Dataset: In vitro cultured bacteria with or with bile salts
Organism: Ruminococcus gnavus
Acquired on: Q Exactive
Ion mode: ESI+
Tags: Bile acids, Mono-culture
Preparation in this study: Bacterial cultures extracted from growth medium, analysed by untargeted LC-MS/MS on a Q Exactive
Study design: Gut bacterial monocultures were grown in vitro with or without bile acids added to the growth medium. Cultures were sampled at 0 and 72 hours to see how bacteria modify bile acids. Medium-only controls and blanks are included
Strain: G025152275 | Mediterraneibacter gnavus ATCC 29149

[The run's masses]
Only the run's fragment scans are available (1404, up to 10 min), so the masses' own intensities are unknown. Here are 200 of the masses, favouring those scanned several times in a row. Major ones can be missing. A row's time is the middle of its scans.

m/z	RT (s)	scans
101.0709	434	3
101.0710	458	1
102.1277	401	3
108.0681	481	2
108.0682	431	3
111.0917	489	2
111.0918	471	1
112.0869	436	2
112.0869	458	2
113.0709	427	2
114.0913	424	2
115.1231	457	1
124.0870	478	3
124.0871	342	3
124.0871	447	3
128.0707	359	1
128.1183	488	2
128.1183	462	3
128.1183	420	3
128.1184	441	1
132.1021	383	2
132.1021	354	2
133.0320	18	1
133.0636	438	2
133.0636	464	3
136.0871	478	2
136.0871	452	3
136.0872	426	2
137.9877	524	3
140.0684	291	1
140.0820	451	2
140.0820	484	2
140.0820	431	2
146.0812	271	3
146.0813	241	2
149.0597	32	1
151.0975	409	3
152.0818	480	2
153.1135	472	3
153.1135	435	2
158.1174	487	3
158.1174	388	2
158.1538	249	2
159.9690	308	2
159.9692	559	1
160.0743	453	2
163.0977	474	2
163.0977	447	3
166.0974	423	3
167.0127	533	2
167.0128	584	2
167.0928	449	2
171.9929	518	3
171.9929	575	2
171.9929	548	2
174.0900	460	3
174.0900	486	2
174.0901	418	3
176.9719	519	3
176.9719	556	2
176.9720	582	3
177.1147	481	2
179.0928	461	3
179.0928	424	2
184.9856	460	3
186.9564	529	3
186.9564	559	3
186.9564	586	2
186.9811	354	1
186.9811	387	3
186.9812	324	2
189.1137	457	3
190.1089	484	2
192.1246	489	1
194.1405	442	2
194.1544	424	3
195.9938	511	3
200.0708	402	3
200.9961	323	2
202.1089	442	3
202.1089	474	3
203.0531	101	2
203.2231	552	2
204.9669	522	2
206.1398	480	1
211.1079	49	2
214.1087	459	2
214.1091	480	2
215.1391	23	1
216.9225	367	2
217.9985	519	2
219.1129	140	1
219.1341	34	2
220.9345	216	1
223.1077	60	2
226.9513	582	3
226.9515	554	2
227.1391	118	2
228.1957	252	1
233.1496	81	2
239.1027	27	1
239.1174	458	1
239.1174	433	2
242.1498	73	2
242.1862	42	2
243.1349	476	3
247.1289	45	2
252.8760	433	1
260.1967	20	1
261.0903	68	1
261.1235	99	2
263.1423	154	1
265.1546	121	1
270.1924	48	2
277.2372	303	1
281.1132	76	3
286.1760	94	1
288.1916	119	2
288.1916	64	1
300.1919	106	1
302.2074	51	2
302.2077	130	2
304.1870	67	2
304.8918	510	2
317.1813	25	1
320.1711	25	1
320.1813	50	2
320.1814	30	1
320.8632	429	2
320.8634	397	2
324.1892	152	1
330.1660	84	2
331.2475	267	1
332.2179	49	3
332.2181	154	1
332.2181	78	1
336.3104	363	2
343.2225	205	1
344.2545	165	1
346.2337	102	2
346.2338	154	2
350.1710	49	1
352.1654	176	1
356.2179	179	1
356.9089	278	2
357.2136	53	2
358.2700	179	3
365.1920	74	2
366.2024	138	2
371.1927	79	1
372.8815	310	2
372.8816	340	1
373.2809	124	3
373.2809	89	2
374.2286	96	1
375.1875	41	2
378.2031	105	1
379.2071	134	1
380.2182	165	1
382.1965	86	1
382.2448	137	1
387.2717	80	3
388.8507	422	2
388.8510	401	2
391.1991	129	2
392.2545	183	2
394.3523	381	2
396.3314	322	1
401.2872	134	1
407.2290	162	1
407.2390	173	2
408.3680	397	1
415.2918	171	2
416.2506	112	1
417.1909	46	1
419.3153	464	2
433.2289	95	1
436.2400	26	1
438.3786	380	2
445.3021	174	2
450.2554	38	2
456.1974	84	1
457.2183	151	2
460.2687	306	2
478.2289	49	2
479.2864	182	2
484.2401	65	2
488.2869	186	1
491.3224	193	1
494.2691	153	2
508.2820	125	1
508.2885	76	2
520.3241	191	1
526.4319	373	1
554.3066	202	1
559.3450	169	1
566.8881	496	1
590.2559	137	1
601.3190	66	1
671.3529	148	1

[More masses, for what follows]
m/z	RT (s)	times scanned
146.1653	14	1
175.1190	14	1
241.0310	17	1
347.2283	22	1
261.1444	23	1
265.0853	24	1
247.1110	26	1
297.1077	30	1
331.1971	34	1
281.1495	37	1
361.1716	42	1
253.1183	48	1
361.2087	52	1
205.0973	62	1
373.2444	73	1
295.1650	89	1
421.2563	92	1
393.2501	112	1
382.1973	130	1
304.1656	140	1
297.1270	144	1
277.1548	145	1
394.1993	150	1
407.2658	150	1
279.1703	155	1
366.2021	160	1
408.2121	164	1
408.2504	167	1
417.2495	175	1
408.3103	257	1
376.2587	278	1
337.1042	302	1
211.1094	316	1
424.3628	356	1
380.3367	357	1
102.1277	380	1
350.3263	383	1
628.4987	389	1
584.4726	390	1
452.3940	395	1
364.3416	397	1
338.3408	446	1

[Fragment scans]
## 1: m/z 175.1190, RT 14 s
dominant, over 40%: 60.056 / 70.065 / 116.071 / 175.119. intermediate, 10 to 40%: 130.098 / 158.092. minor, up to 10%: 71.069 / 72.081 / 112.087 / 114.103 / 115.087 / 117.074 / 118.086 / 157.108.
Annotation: Neutral formula C6H14N4O2 ([M+H]+); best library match Arginine, SMILES N=C(N)NCCCC(N)C(=O)O.
Fragment ions:
- 70.065 = C4H8N+ (C2H7N3O2 lost)
- 72.081 = C4H10N+ (C2H5N3O2 lost)
- 112.087 = C5H10N3+ (CH5NO2 lost)
- 114.103 = C5H12N3+ (CH3NO2 lost)
- 115.087 = C5H11N2O+ (CH4N2O lost)
- 116.071 = C5H10NO2+ (*CCCC(N)C(=O)O)
- 130.098 = C5H12N3O+ (CH3NO lost)
- 157.108 = C6H13N4O+ (H2O lost)
- 158.092 = C6H12N3O2+ (NH3 lost)
- 175.119 = C6H15N4O2+ precursor

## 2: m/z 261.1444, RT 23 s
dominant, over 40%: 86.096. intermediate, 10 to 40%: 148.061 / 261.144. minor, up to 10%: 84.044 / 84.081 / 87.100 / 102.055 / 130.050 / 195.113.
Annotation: Putatively Leu-Glu (C11H20N2O5, [M+H]+): CC(C)CC(N)C(=O)NC(CCC(=O)O)C(=O)O The spectrum does not separate it from Isoleucylglutamate (CCC(C)C(N)C(=O)NC(CCC(=O)O)C(=O)O).
Fragment ions:
- 84.044 = C4H6NO+ (C7H15NO4 lost)
- 84.081 = C5H10N+ (C6H11NO5 lost)
- 86.096 = C5H12N+ (C6H9NO5 lost)
- 102.055 = C4H8NO2+ (C7H13NO3 lost)
- 130.050 = C5H8NO3+ (C6H13NO2 lost)
- 148.061 = C5H10NO4+ (C6H11NO lost)
- 261.144 = C11H21N2O5+ precursor

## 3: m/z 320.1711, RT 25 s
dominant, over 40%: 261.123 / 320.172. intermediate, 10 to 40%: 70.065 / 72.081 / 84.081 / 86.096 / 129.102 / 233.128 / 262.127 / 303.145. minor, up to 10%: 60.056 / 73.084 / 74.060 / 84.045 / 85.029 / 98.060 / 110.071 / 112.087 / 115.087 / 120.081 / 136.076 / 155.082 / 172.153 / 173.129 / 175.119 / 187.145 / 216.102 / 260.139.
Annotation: [M+H]+ of C15H21N5O3; probably N=C(N)NCCCC1NC(=O)C(Cc2ccc(O)cc2)NC1=O or a near isomer.
Fragment ions:
- 70.065 = C4H8N+
- 72.081 = C4H10N+
- 74.060 = C3H8NO+
- 84.045 = C4H6NO+
- 84.081 = C5H10N+
- 86.096 = C5H12N+
- 98.060 = C5H8NO+
- 110.071 = C5H8N3+
- 112.087 = C5H10N3+
- 115.087 = C5H11N2O+
- 120.081 = C8H10N+
- 129.102 = C6H13N2O+ (C9H9N3O2 lost)
- 136.076 = C8H10NO+ (C7H12N4O2 lost)
- 155.082 = C7H11N2O2+ (C8H11N3O lost)
- 173.129 = C8H17N2O2+ (C7H5N3O lost)
- 175.119 = C6H15N4O2+ (C9H7NO lost)
- 187.145 = C9H19N2O2+ (C6H3N3O lost)
- 216.102 = C13H14NO2+ (C2H8N4O lost)
- 233.128 = C13H17N2O2+ (C2H5N3O lost)
- 260.139 = C14H18N3O2+ (CH4N2O lost)
- 261.123 = C14H17N2O3+ (CH5N3 lost)
- 303.145 = C15H19N4O3+ (NH3 lost)
- 320.172 = C15H22N5O3+ precursor

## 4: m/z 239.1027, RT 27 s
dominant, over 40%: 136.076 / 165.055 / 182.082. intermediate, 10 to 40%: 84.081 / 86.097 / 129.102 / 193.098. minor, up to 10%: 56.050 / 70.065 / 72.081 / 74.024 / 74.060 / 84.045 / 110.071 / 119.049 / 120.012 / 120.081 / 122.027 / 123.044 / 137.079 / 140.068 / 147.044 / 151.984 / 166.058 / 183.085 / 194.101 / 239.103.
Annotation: Putatively Gly-Tyr (C11H14N2O4, [M+H]+): NCC(=O)NC(Cc1ccc(O)cc1)C(=O)O.
Fragment ions:
- 70.065 = C4H8N+ (C7H7NO4 lost)
- 72.081 = C4H10N+ (C7H5NO4 lost)
- 84.081 = C5H10N+ (C6H5NO4 lost)
- 86.097 = C5H12N+ (C6H3NO4 lost)
- 119.049 = C8H7O+ (C3H8N2O3 lost)
- 120.081 = C8H10N+ phenylalanine immonium
- 123.044 = C7H7O2+ (C4H8N2O2 lost)
- 136.076 = C8H10NO+ tyrosine immonium
- 147.044 = C9H7O2+ (C2H8N2O2 lost)
- 165.055 = C9H9O3+ (*C(Cc1ccc(O)cc1)C(=O)O)
- 182.082 = C9H12NO3+ (*NC(Cc1ccc(O)cc1)C(=O)O)
- 193.098 = C10H13N2O2+ (CH2O2 lost)
- 239.103 = C11H15N2O4+ precursor

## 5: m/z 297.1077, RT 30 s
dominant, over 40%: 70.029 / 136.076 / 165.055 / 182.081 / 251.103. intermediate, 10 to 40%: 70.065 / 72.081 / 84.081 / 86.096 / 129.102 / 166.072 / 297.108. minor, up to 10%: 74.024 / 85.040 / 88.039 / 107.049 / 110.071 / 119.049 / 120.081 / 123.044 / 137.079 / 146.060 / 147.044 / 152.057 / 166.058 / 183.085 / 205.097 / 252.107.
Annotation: [M+H]+ of C13H16N2O6; best candidate, uncertain: NC(CC(=O)NC(Cc1ccc(O)cc1)C(=O)O)C(=O)O.
Chance of each structure for C13H16N2O6 [M+H]+:
- NC(CC(=O)NC(Cc1ccc(O)cc1)C(=O)O)C(=O)O 61%
- Aspartyltyrosine, NC(CC(=O)O)C(=O)NC(Cc1ccc(O)cc1)C(=O)O 9%
- something else 30%
Fragment ions:
- 70.029 = C3H4NO+
- 70.065 = C4H8N+
- 72.081 = C4H10N+
- 74.024 = C2H4NO2+
- 84.081 = C5H10N+
- 85.040 = C3H5N2O+
- 86.096 = C5H12N+
- 88.039 = C3H6NO2+
- 107.049 = C7H7O+ (C6H10N2O5 lost)
- 119.049 = C8H7O+ (C5H10N2O5 lost)
- 120.081 = C8H10N+ (C5H7NO6 lost)
- 123.044 = C7H7O2+ (C6H10N2O4 lost)
- 129.102 = C6H13N2O+ (C7H4O5 lost)
- 136.076 = C8H10NO+ (C5H7NO5 lost)
- 147.044 = C9H7O2+ (C4H10N2O4 lost)
- 165.055 = C9H9O3+ (C4H8N2O3 lost)
- 182.081 = C9H12NO3+ (C4H5NO3 lost)
- 205.097 = C11H13N2O2+ (C2H4O4 lost)
- 251.103 = C12H15N2O4+ (CH2O2 lost)
- 297.108 = C13H17N2O6+ precursor

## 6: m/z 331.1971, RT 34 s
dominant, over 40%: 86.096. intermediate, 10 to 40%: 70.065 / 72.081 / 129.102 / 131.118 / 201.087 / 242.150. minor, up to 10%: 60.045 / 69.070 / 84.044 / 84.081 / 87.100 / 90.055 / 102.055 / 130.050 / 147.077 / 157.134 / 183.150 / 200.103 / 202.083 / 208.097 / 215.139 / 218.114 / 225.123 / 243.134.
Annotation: Tentatively Leu-Gln-Ala, CC(C)CC(N)C(=O)NC(CCC(N)=O)C(=O)NC(C)C(=O)O or a related isomer (C14H26N4O5, [M+H]+).
Fragment ions:
- 60.045 = C2H6NO+
- 70.065 = C4H8N+
- 72.081 = C4H10N+
- 84.044 = C4H6NO+
- 84.081 = C5H10N+
- 86.096 = C5H12N+
- 90.055 = C3H8NO2+
- 129.102 = C6H13N2O+
- 131.118 = C6H15N2O+
- 183.150 = C10H19N2O+ (C4H8N2O4 lost)
- 200.103 = C8H14N3O3+ (C6H13NO2 lost)
- 201.087 = C8H13N2O4+ (C6H14N2O lost)
- 215.139 = C10H19N2O3+ (C4H8N2O2 lost)
- 225.123 = C11H17N2O3+ (C3H10N2O2 lost)
- 242.150 = C11H20N3O3+ (C3H7NO2 lost)
- 243.134 = C11H19N2O4+ (C3H8N2O lost)

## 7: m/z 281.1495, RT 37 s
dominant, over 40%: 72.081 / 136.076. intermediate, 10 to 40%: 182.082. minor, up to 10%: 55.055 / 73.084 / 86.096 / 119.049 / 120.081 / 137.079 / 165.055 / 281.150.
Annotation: Level 2: Val-Tyr | C14H20N2O4 | [M+H]+ | CC(C)C(N)C(=O)NC(Cc1ccc(O)cc1)C(=O)O.
Fragment ions:
- 55.055 = C4H7+
- 72.081 = C4H10N+ valine immonium
- 119.049 = C8H7O+ (C6H14N2O3 lost)
- 136.076 = C8H10NO+ tyrosine immonium
- 165.055 = C9H9O3+ (*C(Cc1ccc(O)cc1)C(=O)O)
- 182.082 = C9H12NO3+ (*NC(Cc1ccc(O)cc1)C(=O)O)
- 281.150 = C14H21N2O4+ precursor

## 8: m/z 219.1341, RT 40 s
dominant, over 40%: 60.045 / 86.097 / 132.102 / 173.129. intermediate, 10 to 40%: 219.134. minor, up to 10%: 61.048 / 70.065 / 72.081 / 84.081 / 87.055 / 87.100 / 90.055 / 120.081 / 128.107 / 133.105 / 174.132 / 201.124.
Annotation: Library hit: Serylleucine; C9H18N2O4; [M+H]+; CC(C)CC(NC(=O)C(N)CO)C(=O)O. Stereochemistry is not determined.
Fragment ions:
- 60.045 = C2H6NO+ (C7H13NO3 lost)
- 70.065 = C4H8N+ (C5H11NO4 lost)
- 72.081 = C4H10N+ (C5H9NO4 lost)
- 86.097 = C5H12N+ (C4H7NO4 lost)
- 87.055 = C3H7N2O+ (C6H12O3 lost)
- 90.055 = C3H8NO2+ (C6H11NO2 lost)
- 128.107 = C7H14NO+ (C2H5NO3 lost)
- 132.102 = C6H14NO2+ (C3H5NO2 lost)
- 173.129 = C8H17N2O2+ (CH2O2 lost)
- 201.124 = C9H17N2O3+ (H2O lost)
- 219.134 = C9H19N2O4+ precursor

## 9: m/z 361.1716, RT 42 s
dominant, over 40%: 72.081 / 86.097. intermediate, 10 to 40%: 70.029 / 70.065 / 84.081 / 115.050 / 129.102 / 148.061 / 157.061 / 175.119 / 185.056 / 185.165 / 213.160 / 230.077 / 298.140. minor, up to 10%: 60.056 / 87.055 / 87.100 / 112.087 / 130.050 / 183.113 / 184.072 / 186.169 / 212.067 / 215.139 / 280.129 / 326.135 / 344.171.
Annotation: Tentatively Leu-Asn-Asp, CC(C)CC(N)C(=O)NC(CC(N)=O)C(=O)NC(CC(=O)O)C(=O)O or a related isomer (C14H24N4O7, [M+H]+).
Fragment ions:
- 70.029 = C3H4NO+
- 70.065 = C4H8N+
- 72.081 = C4H10N+
- 84.081 = C5H10N+
- 86.097 = C5H12N+
- 87.055 = C3H7N2O+
- 112.087 = C5H10N3+
- 115.050 = C4H7N2O2+
- 129.102 = C6H13N2O+
- 130.050 = C5H8NO3+
- 148.061 = C5H10NO4+
- 157.061 = C6H9N2O3+
- 175.119 = C6H15N4O2+ (C8H10O5 lost)
- 183.113 = C9H15N2O2+ (C5H10N2O5 lost)
- 184.072 = C7H10N3O3+ (C7H15NO4 lost)
- 185.056 = C7H9N2O4+ (C7H16N2O3 lost)
- 185.165 = C10H21N2O+ (C4H4N2O6 lost)
- 212.067 = C8H10N3O4+ (C6H15NO3 lost)
- 213.160 = C11H21N2O2+ (C3H4N2O5 lost)
- 215.139 = C10H19N2O3+ (C4H6N2O4 lost)
- 230.077 = C8H12N3O5+ (C6H13NO2 lost)
- 280.129 = C13H18N3O4+
- 298.140 = C13H20N3O5+ (CH5NO2 lost)
- 326.135 = C14H20N3O6+ (H2O + NH3 lost)

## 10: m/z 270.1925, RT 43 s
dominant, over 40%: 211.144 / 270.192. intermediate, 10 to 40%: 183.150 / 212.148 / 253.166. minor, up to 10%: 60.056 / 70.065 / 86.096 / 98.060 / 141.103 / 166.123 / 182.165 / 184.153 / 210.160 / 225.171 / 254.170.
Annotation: Tentatively cyclo(L-Leu-Arg), CC(C)CC1NC(=O)C(CCCNC(=N)N)NC1=O or a related isomer (C12H23N5O2, [M+H]+).
Chance of each structure for C12H23N5O2 [M+H]+:
- cyclo(L-Leu-Arg), CC(C)CC1NC(=O)C(CCCNC(=N)N)NC1=O 36%
- CCC(C)C1NC(=O)C(CCCNC(=N)N)NC1=O (in silico) 8%
- something else 56%
Fragment ions:
- 70.065 = C4H8N+
- 86.096 = C5H12N+ (C7H12N4O2 lost)
- 98.060 = C5H8NO+ (C7H16N4O lost)
- 183.150 = C10H19N2O+ (C2H5N3O lost)
- 211.144 = C11H19N2O2+ (CH5N3 lost)
- 253.166 = C12H21N4O2+ (NH3 lost)
- 270.192 = C12H24N5O2+ precursor

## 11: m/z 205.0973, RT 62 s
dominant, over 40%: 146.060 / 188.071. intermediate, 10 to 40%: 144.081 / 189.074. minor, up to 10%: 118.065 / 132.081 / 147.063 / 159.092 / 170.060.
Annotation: Putatively Tryptophan (C11H12N2O2, [M+H]+): NC(Cc1c[nH]c2ccccc12)C(=O)O The isomer O=C(O)CNCc1c[nH]c2ccccc12 fits about as well.
Fragment ions:
- 118.065 = C8H8N+ (C3H5NO2 lost)
- 132.081 = C9H10N+ (C2H3NO2 lost)
- 144.081 = C10H10N+ (CH3NO2 lost)
- 146.060 = C9H8NO+ (C2H5NO lost)
- 159.092 = C10H11N2+ (CH2O2 lost)
- 170.060 = C11H8NO+ (H2O + NH3 lost)
- 188.071 = C11H10NO2+ (NH3 lost)

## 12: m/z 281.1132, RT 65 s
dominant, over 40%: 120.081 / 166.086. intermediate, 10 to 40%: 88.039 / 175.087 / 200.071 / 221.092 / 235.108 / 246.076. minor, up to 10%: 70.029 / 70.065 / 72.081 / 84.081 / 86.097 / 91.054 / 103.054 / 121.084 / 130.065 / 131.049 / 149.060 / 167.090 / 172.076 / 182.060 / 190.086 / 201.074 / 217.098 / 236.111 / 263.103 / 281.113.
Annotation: Level 2: Asp-Phe | C13H16N2O5 | [M+H]+ | NC(CC(=O)O)C(O)=NC(Cc1ccccc1)C(=O)O.
Fragment ions:
- 70.029 = C3H4NO+
- 88.039 = C3H6NO2+ (C10H11NO3 lost)
- 91.054 = C7H7+ benzyl/tropylium
- 103.054 = C8H7+ (C5H10N2O5 lost)
- 120.081 = C8H10N+ phenylalanine immonium
- 130.065 = C9H8N+ (C4H9NO5 lost)
- 131.049 = C9H7O+ (C4H10N2O4 lost)
- 149.060 = C9H9O2+ (*C(Cc1ccccc1)C(=O)O)
- 166.086 = C9H12NO2+ (C4H5NO3 lost)
- 172.076 = C11H10NO+ (C2H7NO4 lost)
- 175.087 = C10H11N2O+ (C3H6O4 lost)
- 182.060 = C12H8NO+
- 190.086 = C11H12NO2+ (C2H5NO3 lost)
- 200.071 = C12H10NO2+
- 217.098 = C12H13N2O2+ (CH2O2 + H2O lost)
- 221.092 = C11H13N2O3+ (*C(N)C(O)=NC(Cc1ccccc1)C(=O)O)
- 235.108 = C12H15N2O3+ (CH2O2 lost)
- 246.076 = C13H12NO4+ (H2O + NH3 lost)
- 263.103 = C13H15N2O4+ (H2O lost)
- 281.113 = C13H17N2O5+ precursor

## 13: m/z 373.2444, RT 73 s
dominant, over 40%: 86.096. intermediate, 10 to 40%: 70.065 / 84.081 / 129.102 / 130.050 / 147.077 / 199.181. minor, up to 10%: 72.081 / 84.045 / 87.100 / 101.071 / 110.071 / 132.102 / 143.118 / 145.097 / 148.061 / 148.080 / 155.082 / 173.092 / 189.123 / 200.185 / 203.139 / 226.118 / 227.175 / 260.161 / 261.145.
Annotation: Tentatively Ile-Ile-Gln, CCC(C)C(N)C(=O)NC(C(=O)NC(CCC(N)=O)C(=O)O)C(C)CC or a related isomer (C17H32N4O5, [M+H]+). Likely class: Polypeptides.
Chance of each structure for C17H32N4O5 [M+H]+:
- Ile-Ile-Gln, CCC(C)C(N)C(=O)NC(C(=O)NC(CCC(N)=O)C(=O)O)C(C)CC 12%
- Ile-Leu-Gln, CCC(C)C(N)C(=O)NC(CC(C)C)C(=O)NC(CCC(N)=O)C(=O)O 4%
- Leu-Leu-Gln, CC(C)CC(N)C(=O)NC(CC(C)C)C(=O)NC(CCC(N)=O)C(=O)O 3%
- something else 81%
Fragment ions:
- 70.065 = C4H8N+
- 72.081 = C4H10N+
- 84.045 = C4H6NO+
- 84.081 = C5H10N+
- 86.096 = C5H12N+
- 129.102 = C6H13N2O+
- 130.050 = C5H8NO3+
- 132.102 = C6H14NO2+
- 147.077 = C5H11N2O3+
- 148.061 = C5H10NO4+
- 155.082 = C7H11N2O2+
- 199.181 = C11H23N2O+ (C6H10N2O4 lost)
- 203.139 = C9H19N2O3+ (C8H14N2O2 lost)
- 227.175 = C12H23N2O2+ (C5H10N2O3 lost)
- 260.161 = C11H22N3O4+ (C6H11NO lost)

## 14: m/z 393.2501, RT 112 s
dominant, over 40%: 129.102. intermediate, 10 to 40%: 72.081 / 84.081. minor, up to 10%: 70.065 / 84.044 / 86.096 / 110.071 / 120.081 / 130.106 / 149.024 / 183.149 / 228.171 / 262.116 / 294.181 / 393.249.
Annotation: Tentatively Val-Lys-Phe, CC(C)C(N)C(=O)NC(CCCCN)C(=O)NC(Cc1ccccc1)C(=O)O or a related isomer (C20H32N4O4, [M+H]+).
Fragment ions:
- 70.065 = C4H8N+
- 72.081 = C4H10N+
- 84.081 = C5H10N+
- 86.096 = C5H12N+
- 129.102 = C6H13N2O+
- 228.171 = C11H22N3O2+ (C9H11NO2 lost)
- 393.249 = C20H33N4O4+ precursor

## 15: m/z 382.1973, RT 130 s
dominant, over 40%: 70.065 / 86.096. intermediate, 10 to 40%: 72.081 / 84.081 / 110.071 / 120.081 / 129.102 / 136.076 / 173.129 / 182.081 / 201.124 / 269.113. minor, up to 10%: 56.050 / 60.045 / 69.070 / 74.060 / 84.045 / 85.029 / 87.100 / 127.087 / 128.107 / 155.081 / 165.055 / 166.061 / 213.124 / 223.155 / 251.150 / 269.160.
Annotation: Tentatively Ile-Ser-Tyr, CCC(C)C(N)C(=O)NC(CO)C(=O)NC(Cc1ccc(O)cc1)C(=O)O or a related isomer (C18H27N3O6, [M+H]+). Likely class: Polypeptides.
Fragment ions:
- 56.050 = C3H6N+
- 60.045 = C2H6NO+
- 69.070 = C5H9+
- 70.065 = C4H8N+
- 72.081 = C4H10N+
- 74.060 = C3H8NO+
- 84.045 = C4H6NO+
- 84.081 = C5H10N+
- 86.096 = C5H12N+
- 110.071 = C5H8N3+
- 120.081 = C8H10N+
- 127.087 = C6H11N2O+
- 129.102 = C6H13N2O+
- 136.076 = C8H10NO+
- 155.081 = C7H11N2O2+
- 165.055 = C9H9O3+
- 166.061 = C7H8N3O2+
- 173.129 = C8H17N2O2+
- 182.081 = C9H12NO3+
- 201.124 = C9H17N2O3+ (C9H11NO3 lost)
- 269.113 = C12H17N2O5+ (C6H11NO lost)

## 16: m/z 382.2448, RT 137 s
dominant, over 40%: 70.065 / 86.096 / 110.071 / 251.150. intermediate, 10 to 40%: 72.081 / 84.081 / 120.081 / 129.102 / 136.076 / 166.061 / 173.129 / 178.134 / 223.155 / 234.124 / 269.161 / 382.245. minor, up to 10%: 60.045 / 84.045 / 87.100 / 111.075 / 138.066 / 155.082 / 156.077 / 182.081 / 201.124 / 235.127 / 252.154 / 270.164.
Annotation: Tentatively CCC(C)C(NC(=O)C(Cc1cnc[nH]1)NC(=O)C(N)CC(C)C)C(=O)O or a related isomer (C18H31N5O4, [M+H]+).
Fragment ions:
- 70.065 = C4H8N+
- 72.081 = C4H10N+
- 84.045 = C4H6NO+
- 84.081 = C5H10N+
- 86.096 = C5H12N+
- 110.071 = C5H8N3+
- 120.081 = C8H10N+
- 129.102 = C6H13N2O+
- 136.076 = C8H10NO+
- 138.066 = C6H8N3O+
- 155.082 = C7H11N2O2+
- 156.077 = C6H10N3O2+
- 166.061 = C7H8N3O2+
- 173.129 = C8H17N2O2+
- 178.134 = C10H16N3+
- 182.081 = C9H12NO3+
- 223.155 = C11H19N4O+ (C7H13NO3 lost)
- 234.124 = C12H16N3O2+ (C6H16N2O2 lost)
- 251.150 = C12H19N4O2+ (C6H13NO2 lost)
- 269.161 = C12H21N4O3+ (C6H11NO lost)
- 382.245 = C18H32N5O4+ precursor

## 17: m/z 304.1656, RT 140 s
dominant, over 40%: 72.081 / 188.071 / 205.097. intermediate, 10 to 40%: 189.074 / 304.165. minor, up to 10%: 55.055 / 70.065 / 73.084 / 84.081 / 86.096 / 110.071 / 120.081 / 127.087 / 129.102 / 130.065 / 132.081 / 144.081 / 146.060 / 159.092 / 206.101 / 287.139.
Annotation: Putatively Val-trp (C16H21N3O3, [M+H]+): CC(C)C(N)C(=O)NC(Cc1c[nH]c2ccccc12)C(=O)O.
Fragment ions:
- 55.055 = C4H7+
- 70.065 = C4H8N+
- 72.081 = C4H10N+ valine immonium
- 84.081 = C5H10N+
- 86.096 = C5H12N+
- 110.071 = C5H8N3+ (C11H14O3 lost)
- 120.081 = C8H10N+ (C8H12N2O3 lost)
- 127.087 = C6H11N2O+ (C10H11NO2 lost)
- 129.102 = C6H13N2O+ (C10H9NO2 lost)
- 130.065 = C9H8N+ indolylmethyl (quinolinium)
- 132.081 = C9H10N+ (*Cc1c[nH]c2ccccc12)
- 144.081 = C10H10N+ (C6H12N2O3 lost)
- 146.060 = C9H8NO+ (C7H14N2O2 lost)
- 159.092 = C10H11N2+ tryptophan immonium
- 188.071 = C11H10NO2+ (*C(Cc1c[nH]c2ccccc12)C(=O)O)
- 205.097 = C11H13N2O2+ (*NC(Cc1c[nH]c2ccccc12)C(=O)O)
- 287.139 = C16H19N2O3+ (NH3 lost)
- 304.165 = C16H22N3O3+ precursor

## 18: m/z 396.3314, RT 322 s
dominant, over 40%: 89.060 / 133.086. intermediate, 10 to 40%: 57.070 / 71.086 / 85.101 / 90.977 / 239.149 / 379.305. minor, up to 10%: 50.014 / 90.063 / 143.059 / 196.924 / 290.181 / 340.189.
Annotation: Tentatively 2-[2-[2-[2-(2-decoxyethoxy)ethoxy]ethoxy]ethoxy]ethanol, CCCCCCCCCCOCCOCCOCCOCCOCCO or a related isomer (C20H42O6, [M+NH4]+). Likely class: Organooxygen compounds.
Fragment ions:
- 57.070 = C4H9+
- 71.086 = C5H11+
- 85.101 = C6H13+
- 89.060 = C4H9O2+
- 133.086 = C6H13O3+
- 239.149 = C10H23O6+ (C10H23N lost)
- 379.305 = C20H43O6+ (NH3 lost)

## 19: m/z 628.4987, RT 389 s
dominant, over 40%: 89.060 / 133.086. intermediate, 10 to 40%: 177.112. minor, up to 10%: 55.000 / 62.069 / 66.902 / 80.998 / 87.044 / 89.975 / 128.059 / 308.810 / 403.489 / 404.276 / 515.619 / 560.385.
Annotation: Tentatively CCCCCCCCCCCCCCOCCOCCOCCOCCOCCOCCOCCOCCOCCO or a related isomer (C32H66O10, [M+NH4]+).
Fragment ions:
- 80.998 = C4HO2+
- 87.044 = C4H7O2+
- 89.060 = C4H9O2+
- 133.086 = C6H13O3+
- 177.112 = C8H17O4+

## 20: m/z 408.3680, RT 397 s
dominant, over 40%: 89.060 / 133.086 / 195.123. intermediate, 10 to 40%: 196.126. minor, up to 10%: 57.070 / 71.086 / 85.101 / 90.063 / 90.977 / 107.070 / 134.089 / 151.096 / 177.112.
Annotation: Tentatively 2-[2-[2-(2-tetradecoxyethoxy)ethoxy]ethoxy]ethanol, CCCCCCCCCCCCCCOCCOCCOCCOCCO or a related isomer (C22H46O5, [M+NH4]+).
Fragment ions:
- 107.070 = C4H11O3+
- 151.096 = C6H15O4+
- 195.123 = C8H19O5+

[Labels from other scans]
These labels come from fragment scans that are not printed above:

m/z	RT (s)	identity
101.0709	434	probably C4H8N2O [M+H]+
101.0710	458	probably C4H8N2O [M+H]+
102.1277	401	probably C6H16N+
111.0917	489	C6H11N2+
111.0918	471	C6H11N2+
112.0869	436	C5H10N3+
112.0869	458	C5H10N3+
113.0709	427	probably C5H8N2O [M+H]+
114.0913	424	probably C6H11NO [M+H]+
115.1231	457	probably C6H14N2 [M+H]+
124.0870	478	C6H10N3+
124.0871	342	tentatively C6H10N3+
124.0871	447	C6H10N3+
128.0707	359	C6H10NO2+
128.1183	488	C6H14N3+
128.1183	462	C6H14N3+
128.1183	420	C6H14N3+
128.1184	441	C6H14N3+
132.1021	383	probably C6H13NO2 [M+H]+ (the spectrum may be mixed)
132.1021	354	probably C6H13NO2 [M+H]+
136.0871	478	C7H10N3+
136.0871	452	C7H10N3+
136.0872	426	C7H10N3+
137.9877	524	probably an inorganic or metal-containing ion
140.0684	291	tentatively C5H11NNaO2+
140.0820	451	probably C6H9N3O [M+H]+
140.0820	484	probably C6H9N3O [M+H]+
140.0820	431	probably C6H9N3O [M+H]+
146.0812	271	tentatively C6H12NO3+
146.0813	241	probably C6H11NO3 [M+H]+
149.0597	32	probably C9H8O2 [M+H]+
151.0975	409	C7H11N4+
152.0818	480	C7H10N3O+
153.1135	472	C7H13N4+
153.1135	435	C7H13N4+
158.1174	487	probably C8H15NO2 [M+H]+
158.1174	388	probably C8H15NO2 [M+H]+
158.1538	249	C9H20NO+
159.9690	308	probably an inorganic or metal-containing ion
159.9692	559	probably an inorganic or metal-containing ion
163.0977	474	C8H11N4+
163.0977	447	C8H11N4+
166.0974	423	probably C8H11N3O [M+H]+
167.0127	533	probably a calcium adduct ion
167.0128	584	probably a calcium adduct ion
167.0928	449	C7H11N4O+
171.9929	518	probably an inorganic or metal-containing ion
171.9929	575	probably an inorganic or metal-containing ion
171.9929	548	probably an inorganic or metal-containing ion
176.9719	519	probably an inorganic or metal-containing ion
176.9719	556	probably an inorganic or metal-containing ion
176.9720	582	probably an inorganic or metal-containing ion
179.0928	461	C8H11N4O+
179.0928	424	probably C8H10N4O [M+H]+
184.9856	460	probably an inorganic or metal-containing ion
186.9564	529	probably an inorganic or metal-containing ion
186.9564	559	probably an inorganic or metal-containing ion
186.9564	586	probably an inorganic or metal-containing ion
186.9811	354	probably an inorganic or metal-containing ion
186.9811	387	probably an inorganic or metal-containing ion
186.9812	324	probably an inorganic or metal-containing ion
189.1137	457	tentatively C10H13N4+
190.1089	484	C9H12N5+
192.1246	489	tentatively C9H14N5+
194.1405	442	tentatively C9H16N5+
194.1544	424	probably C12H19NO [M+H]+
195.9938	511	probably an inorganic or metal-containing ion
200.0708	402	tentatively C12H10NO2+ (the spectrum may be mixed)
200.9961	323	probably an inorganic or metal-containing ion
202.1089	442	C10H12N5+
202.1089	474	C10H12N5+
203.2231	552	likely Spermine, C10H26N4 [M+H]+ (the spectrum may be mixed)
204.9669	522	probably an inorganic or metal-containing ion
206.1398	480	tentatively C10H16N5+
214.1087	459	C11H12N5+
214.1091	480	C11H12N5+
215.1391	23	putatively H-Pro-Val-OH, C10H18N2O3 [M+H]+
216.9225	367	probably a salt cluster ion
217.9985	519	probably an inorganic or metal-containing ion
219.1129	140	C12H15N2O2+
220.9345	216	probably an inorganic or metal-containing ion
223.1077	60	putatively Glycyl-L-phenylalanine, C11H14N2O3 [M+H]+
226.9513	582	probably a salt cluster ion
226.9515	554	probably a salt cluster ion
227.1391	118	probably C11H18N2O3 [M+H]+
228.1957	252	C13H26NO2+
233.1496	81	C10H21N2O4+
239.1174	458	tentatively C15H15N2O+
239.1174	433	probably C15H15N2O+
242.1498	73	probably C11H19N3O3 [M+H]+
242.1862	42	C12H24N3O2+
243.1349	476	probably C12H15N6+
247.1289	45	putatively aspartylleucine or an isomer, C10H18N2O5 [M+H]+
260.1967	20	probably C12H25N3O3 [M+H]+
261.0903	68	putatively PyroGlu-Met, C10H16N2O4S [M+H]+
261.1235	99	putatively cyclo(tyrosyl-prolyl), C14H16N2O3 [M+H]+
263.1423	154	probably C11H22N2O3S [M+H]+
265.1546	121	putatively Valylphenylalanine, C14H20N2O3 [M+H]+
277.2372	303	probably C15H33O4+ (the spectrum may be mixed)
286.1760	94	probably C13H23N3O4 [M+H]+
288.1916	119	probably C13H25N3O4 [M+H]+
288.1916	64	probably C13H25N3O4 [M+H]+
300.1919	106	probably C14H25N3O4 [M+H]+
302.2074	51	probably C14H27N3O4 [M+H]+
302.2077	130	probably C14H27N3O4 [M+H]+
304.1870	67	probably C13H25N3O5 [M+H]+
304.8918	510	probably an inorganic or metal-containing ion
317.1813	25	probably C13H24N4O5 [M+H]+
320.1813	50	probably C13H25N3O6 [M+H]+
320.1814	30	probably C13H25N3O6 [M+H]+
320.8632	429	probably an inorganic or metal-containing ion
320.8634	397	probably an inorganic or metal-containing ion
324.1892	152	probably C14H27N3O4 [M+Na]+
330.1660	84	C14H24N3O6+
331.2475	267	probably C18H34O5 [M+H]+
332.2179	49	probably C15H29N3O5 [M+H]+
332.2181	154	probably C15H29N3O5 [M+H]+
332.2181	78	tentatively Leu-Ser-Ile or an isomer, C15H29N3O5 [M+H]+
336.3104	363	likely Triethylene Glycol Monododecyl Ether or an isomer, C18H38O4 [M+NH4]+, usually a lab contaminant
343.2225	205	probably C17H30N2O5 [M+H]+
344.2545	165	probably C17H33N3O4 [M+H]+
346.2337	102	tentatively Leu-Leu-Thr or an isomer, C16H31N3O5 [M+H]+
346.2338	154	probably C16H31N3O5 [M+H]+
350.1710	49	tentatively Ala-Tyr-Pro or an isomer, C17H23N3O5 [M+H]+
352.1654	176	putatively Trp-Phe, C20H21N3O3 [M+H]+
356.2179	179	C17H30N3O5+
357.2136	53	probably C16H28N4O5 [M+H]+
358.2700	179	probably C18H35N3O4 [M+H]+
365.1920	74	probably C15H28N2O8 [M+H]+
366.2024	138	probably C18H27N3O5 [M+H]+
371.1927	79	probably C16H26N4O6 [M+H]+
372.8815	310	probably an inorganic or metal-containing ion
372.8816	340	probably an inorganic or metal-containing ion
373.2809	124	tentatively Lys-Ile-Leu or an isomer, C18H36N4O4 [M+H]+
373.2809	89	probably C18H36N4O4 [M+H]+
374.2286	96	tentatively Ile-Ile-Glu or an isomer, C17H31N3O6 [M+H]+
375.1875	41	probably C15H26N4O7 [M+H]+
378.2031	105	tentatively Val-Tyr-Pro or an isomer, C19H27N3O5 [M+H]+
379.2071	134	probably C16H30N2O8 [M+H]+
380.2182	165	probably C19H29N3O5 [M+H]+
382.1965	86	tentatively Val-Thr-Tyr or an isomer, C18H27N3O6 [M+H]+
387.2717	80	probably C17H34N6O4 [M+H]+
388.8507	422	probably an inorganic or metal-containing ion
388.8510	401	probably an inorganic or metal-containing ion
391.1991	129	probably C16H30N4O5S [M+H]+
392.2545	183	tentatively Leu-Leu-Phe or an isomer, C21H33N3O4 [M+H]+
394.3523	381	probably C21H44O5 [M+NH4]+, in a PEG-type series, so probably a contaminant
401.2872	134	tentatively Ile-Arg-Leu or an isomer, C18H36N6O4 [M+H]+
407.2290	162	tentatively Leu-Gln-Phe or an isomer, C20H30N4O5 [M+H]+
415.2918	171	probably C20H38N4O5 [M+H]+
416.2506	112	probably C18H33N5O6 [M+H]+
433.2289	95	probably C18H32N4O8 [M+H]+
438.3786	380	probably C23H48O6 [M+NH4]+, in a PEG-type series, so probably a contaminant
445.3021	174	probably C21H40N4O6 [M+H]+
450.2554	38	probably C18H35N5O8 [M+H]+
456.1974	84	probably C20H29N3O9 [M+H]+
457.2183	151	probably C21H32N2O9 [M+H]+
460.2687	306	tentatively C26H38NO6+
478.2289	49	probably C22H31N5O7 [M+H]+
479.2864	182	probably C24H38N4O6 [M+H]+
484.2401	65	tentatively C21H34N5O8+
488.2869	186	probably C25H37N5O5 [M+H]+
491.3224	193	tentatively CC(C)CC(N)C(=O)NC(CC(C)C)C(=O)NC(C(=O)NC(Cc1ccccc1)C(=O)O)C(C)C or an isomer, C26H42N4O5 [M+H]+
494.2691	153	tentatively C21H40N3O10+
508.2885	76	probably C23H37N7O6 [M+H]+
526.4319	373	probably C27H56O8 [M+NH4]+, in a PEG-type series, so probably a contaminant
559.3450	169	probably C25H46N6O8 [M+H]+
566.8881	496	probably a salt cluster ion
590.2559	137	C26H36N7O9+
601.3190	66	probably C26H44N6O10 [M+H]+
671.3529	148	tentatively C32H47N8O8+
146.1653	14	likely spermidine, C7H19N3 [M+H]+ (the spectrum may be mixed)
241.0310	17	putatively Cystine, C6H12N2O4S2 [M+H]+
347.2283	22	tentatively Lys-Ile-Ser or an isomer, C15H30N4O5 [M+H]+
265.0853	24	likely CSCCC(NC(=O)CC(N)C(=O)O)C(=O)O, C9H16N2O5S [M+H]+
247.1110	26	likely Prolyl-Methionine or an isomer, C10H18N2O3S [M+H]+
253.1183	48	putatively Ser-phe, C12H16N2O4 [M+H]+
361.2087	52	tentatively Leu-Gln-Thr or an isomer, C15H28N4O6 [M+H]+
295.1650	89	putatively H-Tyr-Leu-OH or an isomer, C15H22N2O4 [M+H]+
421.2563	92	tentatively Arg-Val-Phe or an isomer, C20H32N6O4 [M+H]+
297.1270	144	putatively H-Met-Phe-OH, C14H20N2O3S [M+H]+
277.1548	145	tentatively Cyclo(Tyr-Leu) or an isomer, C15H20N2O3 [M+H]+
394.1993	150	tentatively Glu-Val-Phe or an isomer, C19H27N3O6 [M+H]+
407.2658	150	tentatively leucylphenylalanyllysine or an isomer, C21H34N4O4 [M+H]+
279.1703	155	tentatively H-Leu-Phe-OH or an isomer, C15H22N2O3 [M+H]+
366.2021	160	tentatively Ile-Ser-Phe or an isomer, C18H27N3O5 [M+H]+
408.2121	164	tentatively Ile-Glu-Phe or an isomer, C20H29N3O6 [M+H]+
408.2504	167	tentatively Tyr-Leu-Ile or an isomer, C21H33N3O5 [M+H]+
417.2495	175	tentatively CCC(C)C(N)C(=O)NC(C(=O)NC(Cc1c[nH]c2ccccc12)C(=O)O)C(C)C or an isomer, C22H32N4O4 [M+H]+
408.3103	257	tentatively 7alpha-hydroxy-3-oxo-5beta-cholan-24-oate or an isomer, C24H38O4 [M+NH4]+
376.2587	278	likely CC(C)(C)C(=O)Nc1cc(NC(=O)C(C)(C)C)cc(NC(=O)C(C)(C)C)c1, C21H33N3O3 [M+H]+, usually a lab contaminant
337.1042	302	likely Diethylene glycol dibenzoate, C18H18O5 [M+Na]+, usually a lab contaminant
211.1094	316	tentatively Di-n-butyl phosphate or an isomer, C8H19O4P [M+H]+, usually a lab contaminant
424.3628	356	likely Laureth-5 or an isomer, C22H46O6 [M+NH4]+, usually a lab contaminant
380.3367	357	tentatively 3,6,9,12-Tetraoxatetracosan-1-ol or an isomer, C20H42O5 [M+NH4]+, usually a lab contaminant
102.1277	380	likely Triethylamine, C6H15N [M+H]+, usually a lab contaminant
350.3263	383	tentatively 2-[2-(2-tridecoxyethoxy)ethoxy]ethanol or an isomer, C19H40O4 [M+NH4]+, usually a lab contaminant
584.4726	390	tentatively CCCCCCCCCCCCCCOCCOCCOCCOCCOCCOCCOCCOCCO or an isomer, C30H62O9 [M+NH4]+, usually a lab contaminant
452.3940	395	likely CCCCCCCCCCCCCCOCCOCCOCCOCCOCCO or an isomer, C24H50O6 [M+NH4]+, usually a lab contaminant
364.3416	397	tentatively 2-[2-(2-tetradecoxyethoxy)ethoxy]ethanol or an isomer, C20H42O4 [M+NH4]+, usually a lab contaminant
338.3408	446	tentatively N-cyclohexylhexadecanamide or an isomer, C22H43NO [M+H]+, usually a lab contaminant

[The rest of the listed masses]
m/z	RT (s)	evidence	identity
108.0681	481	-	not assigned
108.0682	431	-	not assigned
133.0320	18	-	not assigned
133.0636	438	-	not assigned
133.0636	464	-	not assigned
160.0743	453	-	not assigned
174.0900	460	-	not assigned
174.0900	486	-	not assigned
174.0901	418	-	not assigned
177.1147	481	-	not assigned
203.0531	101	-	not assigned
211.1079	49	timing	probably [M+H-2H2O]+ of the molecule that gives 247.1289 (putatively aspartylleucine or an isomer)
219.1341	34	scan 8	putatively Serylleucine or an isomer, C9H18N2O4 [M+H]+
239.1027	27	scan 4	putatively Gly-Tyr, C11H14N2O4 [M+H]+
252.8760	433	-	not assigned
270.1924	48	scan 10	tentatively cyclo(L-Leu-Arg) or an isomer, C12H23N5O2 [M+H]+
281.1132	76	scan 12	putatively Asp-Phe, C13H16N2O5 [M+H]+
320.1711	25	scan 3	likely N=C(N)NCCCC1NC(=O)C(Cc2ccc(O)cc2)NC1=O or an isomer, C15H21N5O3 [M+H]+
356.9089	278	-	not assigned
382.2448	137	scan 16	tentatively CCC(C)C(NC(=O)C(Cc1cnc[nH]1)NC(=O)C(N)CC(C)C)C(=O)O or an isomer, C18H31N5O4 [M+H]+
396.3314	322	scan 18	tentatively 2-[2-[2-[2-(2-decoxyethoxy)ethoxy]ethoxy]ethoxy]ethanol or an isomer, C20H42O6 [M+NH4]+, usually a lab contaminant
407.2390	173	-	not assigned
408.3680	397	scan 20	tentatively 2-[2-[2-(2-tetradecoxyethoxy)ethoxy]ethoxy]ethanol or an isomer, C22H46O5 [M+NH4]+, usually a lab contaminant
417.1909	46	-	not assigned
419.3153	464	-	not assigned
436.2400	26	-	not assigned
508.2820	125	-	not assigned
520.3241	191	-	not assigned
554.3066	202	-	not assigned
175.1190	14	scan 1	putatively Arginine, C6H14N4O2 [M+H]+
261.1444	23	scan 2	putatively Leu-Glu or an isomer, C11H20N2O5 [M+H]+
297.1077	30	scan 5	tentatively NC(CC(=O)NC(Cc1ccc(O)cc1)C(=O)O)C(=O)O, C13H16N2O6 [M+H]+
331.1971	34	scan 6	tentatively Leu-Gln-Ala or an isomer, C14H26N4O5 [M+H]+
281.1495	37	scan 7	putatively Val-Tyr, C14H20N2O4 [M+H]+
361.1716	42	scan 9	tentatively Leu-Asn-Asp or an isomer, C14H24N4O7 [M+H]+
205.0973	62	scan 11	putatively Tryptophan or an isomer, C11H12N2O2 [M+H]+
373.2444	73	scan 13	tentatively Ile-Ile-Gln or an isomer, C17H32N4O5 [M+H]+
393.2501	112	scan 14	tentatively Val-Lys-Phe or an isomer, C20H32N4O4 [M+H]+
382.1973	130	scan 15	tentatively Ile-Ser-Tyr or an isomer, C18H27N3O6 [M+H]+
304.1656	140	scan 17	putatively Val-trp, C16H21N3O3 [M+H]+
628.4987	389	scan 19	tentatively CCCCCCCCCCCCCCOCCOCCOCCOCCOCCOCCOCCOCCOCCO or an isomer, C32H66O10 [M+NH4]+, usually a lab contaminant

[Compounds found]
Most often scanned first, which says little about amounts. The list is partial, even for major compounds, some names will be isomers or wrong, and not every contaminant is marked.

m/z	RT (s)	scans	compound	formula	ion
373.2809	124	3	tentatively Lys-Ile-Leu or an isomer	C18H36N4O4	[M+H]+
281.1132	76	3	putatively Asp-Phe	C13H16N2O5	[M+H]+
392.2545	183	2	tentatively Leu-Leu-Phe or an isomer	C21H33N3O4	[M+H]+
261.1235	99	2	putatively cyclo(tyrosyl-prolyl)	C14H16N2O3	[M+H]+
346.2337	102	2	tentatively Leu-Leu-Thr or an isomer	C16H31N3O5	[M+H]+
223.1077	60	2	putatively Glycyl-L-phenylalanine	C11H14N2O3	[M+H]+
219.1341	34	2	putatively Serylleucine or an isomer	C9H18N2O4	[M+H]+
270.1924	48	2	tentatively cyclo(L-Leu-Arg) or an isomer	C12H23N5O2	[M+H]+
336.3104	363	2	likely Triethylene Glycol Monododecyl Ether or an isomer, usually a lab contaminant	C18H38O4	[M+NH4]+
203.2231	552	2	likely Spermine (the spectrum may be mixed)	C10H26N4	[M+H]+
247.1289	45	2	putatively aspartylleucine or an isomer	C10H18N2O5	[M+H]+
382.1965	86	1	tentatively Val-Thr-Tyr or an isomer	C18H27N3O6	[M+H]+
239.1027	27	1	putatively Gly-Tyr	C11H14N2O4	[M+H]+
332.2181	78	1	tentatively Leu-Ser-Ile or an isomer	C15H29N3O5	[M+H]+
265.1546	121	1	putatively Valylphenylalanine	C14H20N2O3	[M+H]+
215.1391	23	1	putatively H-Pro-Val-OH	C10H18N2O3	[M+H]+
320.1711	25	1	likely N=C(N)NCCCC1NC(=O)C(Cc2ccc(O)cc2)NC1=O or an isomer	C15H21N5O3	[M+H]+
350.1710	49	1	tentatively Ala-Tyr-Pro or an isomer	C17H23N3O5	[M+H]+
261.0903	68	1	putatively PyroGlu-Met	C10H16N2O4S	[M+H]+
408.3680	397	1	tentatively 2-[2-[2-(2-tetradecoxyethoxy)ethoxy]ethoxy]ethanol or an isomer, usually a lab contaminant	C22H46O5	[M+NH4]+
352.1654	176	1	putatively Trp-Phe	C20H21N3O3	[M+H]+
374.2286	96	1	tentatively Ile-Ile-Glu or an isomer	C17H31N3O6	[M+H]+
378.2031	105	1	tentatively Val-Tyr-Pro or an isomer	C19H27N3O5	[M+H]+
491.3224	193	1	tentatively CC(C)CC(N)C(=O)NC(CC(C)C)C(=O)NC(C(=O)NC(Cc1ccccc1)C(=O)O)C(C)C or an isomer	C26H42N4O5	[M+H]+
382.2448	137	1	tentatively CCC(C)C(NC(=O)C(Cc1cnc[nH]1)NC(=O)C(N)CC(C)C)C(=O)O or an isomer	C18H31N5O4	[M+H]+
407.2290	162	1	tentatively Leu-Gln-Phe or an isomer	C20H30N4O5	[M+H]+
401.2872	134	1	tentatively Ile-Arg-Leu or an isomer	C18H36N6O4	[M+H]+
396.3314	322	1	tentatively 2-[2-[2-[2-(2-decoxyethoxy)ethoxy]ethoxy]ethoxy]ethanol or an isomer, usually a lab contaminant	C20H42O6	[M+NH4]+
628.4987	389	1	tentatively CCCCCCCCCCCCCCOCCOCCOCCOCCOCCOCCOCCOCCOCCO or an isomer, usually a lab contaminant	C32H66O10	[M+NH4]+
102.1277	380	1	likely Triethylamine, usually a lab contaminant	C6H15N	[M+H]+
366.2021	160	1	tentatively Ile-Ser-Phe or an isomer	C18H27N3O5	[M+H]+
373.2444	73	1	tentatively Ile-Ile-Gln or an isomer	C17H32N4O5	[M+H]+
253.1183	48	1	putatively Ser-phe	C12H16N2O4	[M+H]+
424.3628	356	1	likely Laureth-5 or an isomer, usually a lab contaminant	C22H46O6	[M+NH4]+
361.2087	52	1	tentatively Leu-Gln-Thr or an isomer	C15H28N4O6	[M+H]+
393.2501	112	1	tentatively Val-Lys-Phe or an isomer	C20H32N4O4	[M+H]+
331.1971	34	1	tentatively Leu-Gln-Ala or an isomer	C14H26N4O5	[M+H]+
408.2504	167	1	tentatively Tyr-Leu-Ile or an isomer	C21H33N3O5	[M+H]+
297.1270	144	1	putatively H-Met-Phe-OH	C14H20N2O3S	[M+H]+
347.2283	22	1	tentatively Lys-Ile-Ser or an isomer	C15H30N4O5	[M+H]+
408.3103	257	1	tentatively 7alpha-hydroxy-3-oxo-5beta-cholan-24-oate or an isomer	C24H38O4	[M+NH4]+
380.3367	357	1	tentatively 3,6,9,12-Tetraoxatetracosan-1-ol or an isomer, usually a lab contaminant	C20H42O5	[M+NH4]+
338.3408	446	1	tentatively N-cyclohexylhexadecanamide or an isomer, usually a lab contaminant	C22H43NO	[M+H]+
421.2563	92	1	tentatively Arg-Val-Phe or an isomer	C20H32N6O4	[M+H]+
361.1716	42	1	tentatively Leu-Asn-Asp or an isomer	C14H24N4O7	[M+H]+
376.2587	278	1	likely CC(C)(C)C(=O)Nc1cc(NC(=O)C(C)(C)C)cc(NC(=O)C(C)(C)C)c1, usually a lab contaminant	C21H33N3O3	[M+H]+
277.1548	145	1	tentatively Cyclo(Tyr-Leu) or an isomer	C15H20N2O3	[M+H]+
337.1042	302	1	likely Diethylene glycol dibenzoate, usually a lab contaminant	C18H18O5	[M+Na]+
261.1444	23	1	putatively Leu-Glu or an isomer	C11H20N2O5	[M+H]+
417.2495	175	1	tentatively CCC(C)C(N)C(=O)NC(C(=O)NC(Cc1c[nH]c2ccccc12)C(=O)O)C(C)C or an isomer	C22H32N4O4	[M+H]+
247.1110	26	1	likely Prolyl-Methionine or an isomer	C10H18N2O3S	[M+H]+
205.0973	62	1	putatively Tryptophan or an isomer	C11H12N2O2	[M+H]+
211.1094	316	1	tentatively Di-n-butyl phosphate or an isomer, usually a lab contaminant	C8H19O4P	[M+H]+
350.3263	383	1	tentatively 2-[2-(2-tridecoxyethoxy)ethoxy]ethanol or an isomer, usually a lab contaminant	C19H40O4	[M+NH4]+
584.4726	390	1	tentatively CCCCCCCCCCCCCCOCCOCCOCCOCCOCCOCCOCCOCCO or an isomer, usually a lab contaminant	C30H62O9	[M+NH4]+
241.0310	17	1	putatively Cystine	C6H12N2O4S2	[M+H]+
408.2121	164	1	tentatively Ile-Glu-Phe or an isomer	C20H29N3O6	[M+H]+
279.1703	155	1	tentatively H-Leu-Phe-OH or an isomer	C15H22N2O3	[M+H]+
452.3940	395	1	likely CCCCCCCCCCCCCCOCCOCCOCCOCCOCCO or an isomer, usually a lab contaminant	C24H50O6	[M+NH4]+
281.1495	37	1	putatively Val-Tyr	C14H20N2O4	[M+H]+
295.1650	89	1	putatively H-Tyr-Leu-OH or an isomer	C15H22N2O4	[M+H]+
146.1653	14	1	likely spermidine (the spectrum may be mixed)	C7H19N3	[M+H]+
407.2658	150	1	tentatively leucylphenylalanyllysine or an isomer	C21H34N4O4	[M+H]+
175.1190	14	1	putatively Arginine	C6H14N4O2	[M+H]+
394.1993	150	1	tentatively Glu-Val-Phe or an isomer	C19H27N3O6	[M+H]+
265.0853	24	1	likely CSCCC(NC(=O)CC(N)C(=O)O)C(=O)O	C9H16N2O5S	[M+H]+
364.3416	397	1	tentatively 2-[2-(2-tetradecoxyethoxy)ethoxy]ethanol or an isomer, usually a lab contaminant	C20H42O4	[M+NH4]+
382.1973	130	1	tentatively Ile-Ser-Tyr or an isomer	C18H27N3O6	[M+H]+
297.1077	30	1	tentatively NC(CC(=O)NC(Cc1ccc(O)cc1)C(=O)O)C(=O)O	C13H16N2O6	[M+H]+
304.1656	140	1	putatively Val-trp	C16H21N3O3	[M+H]+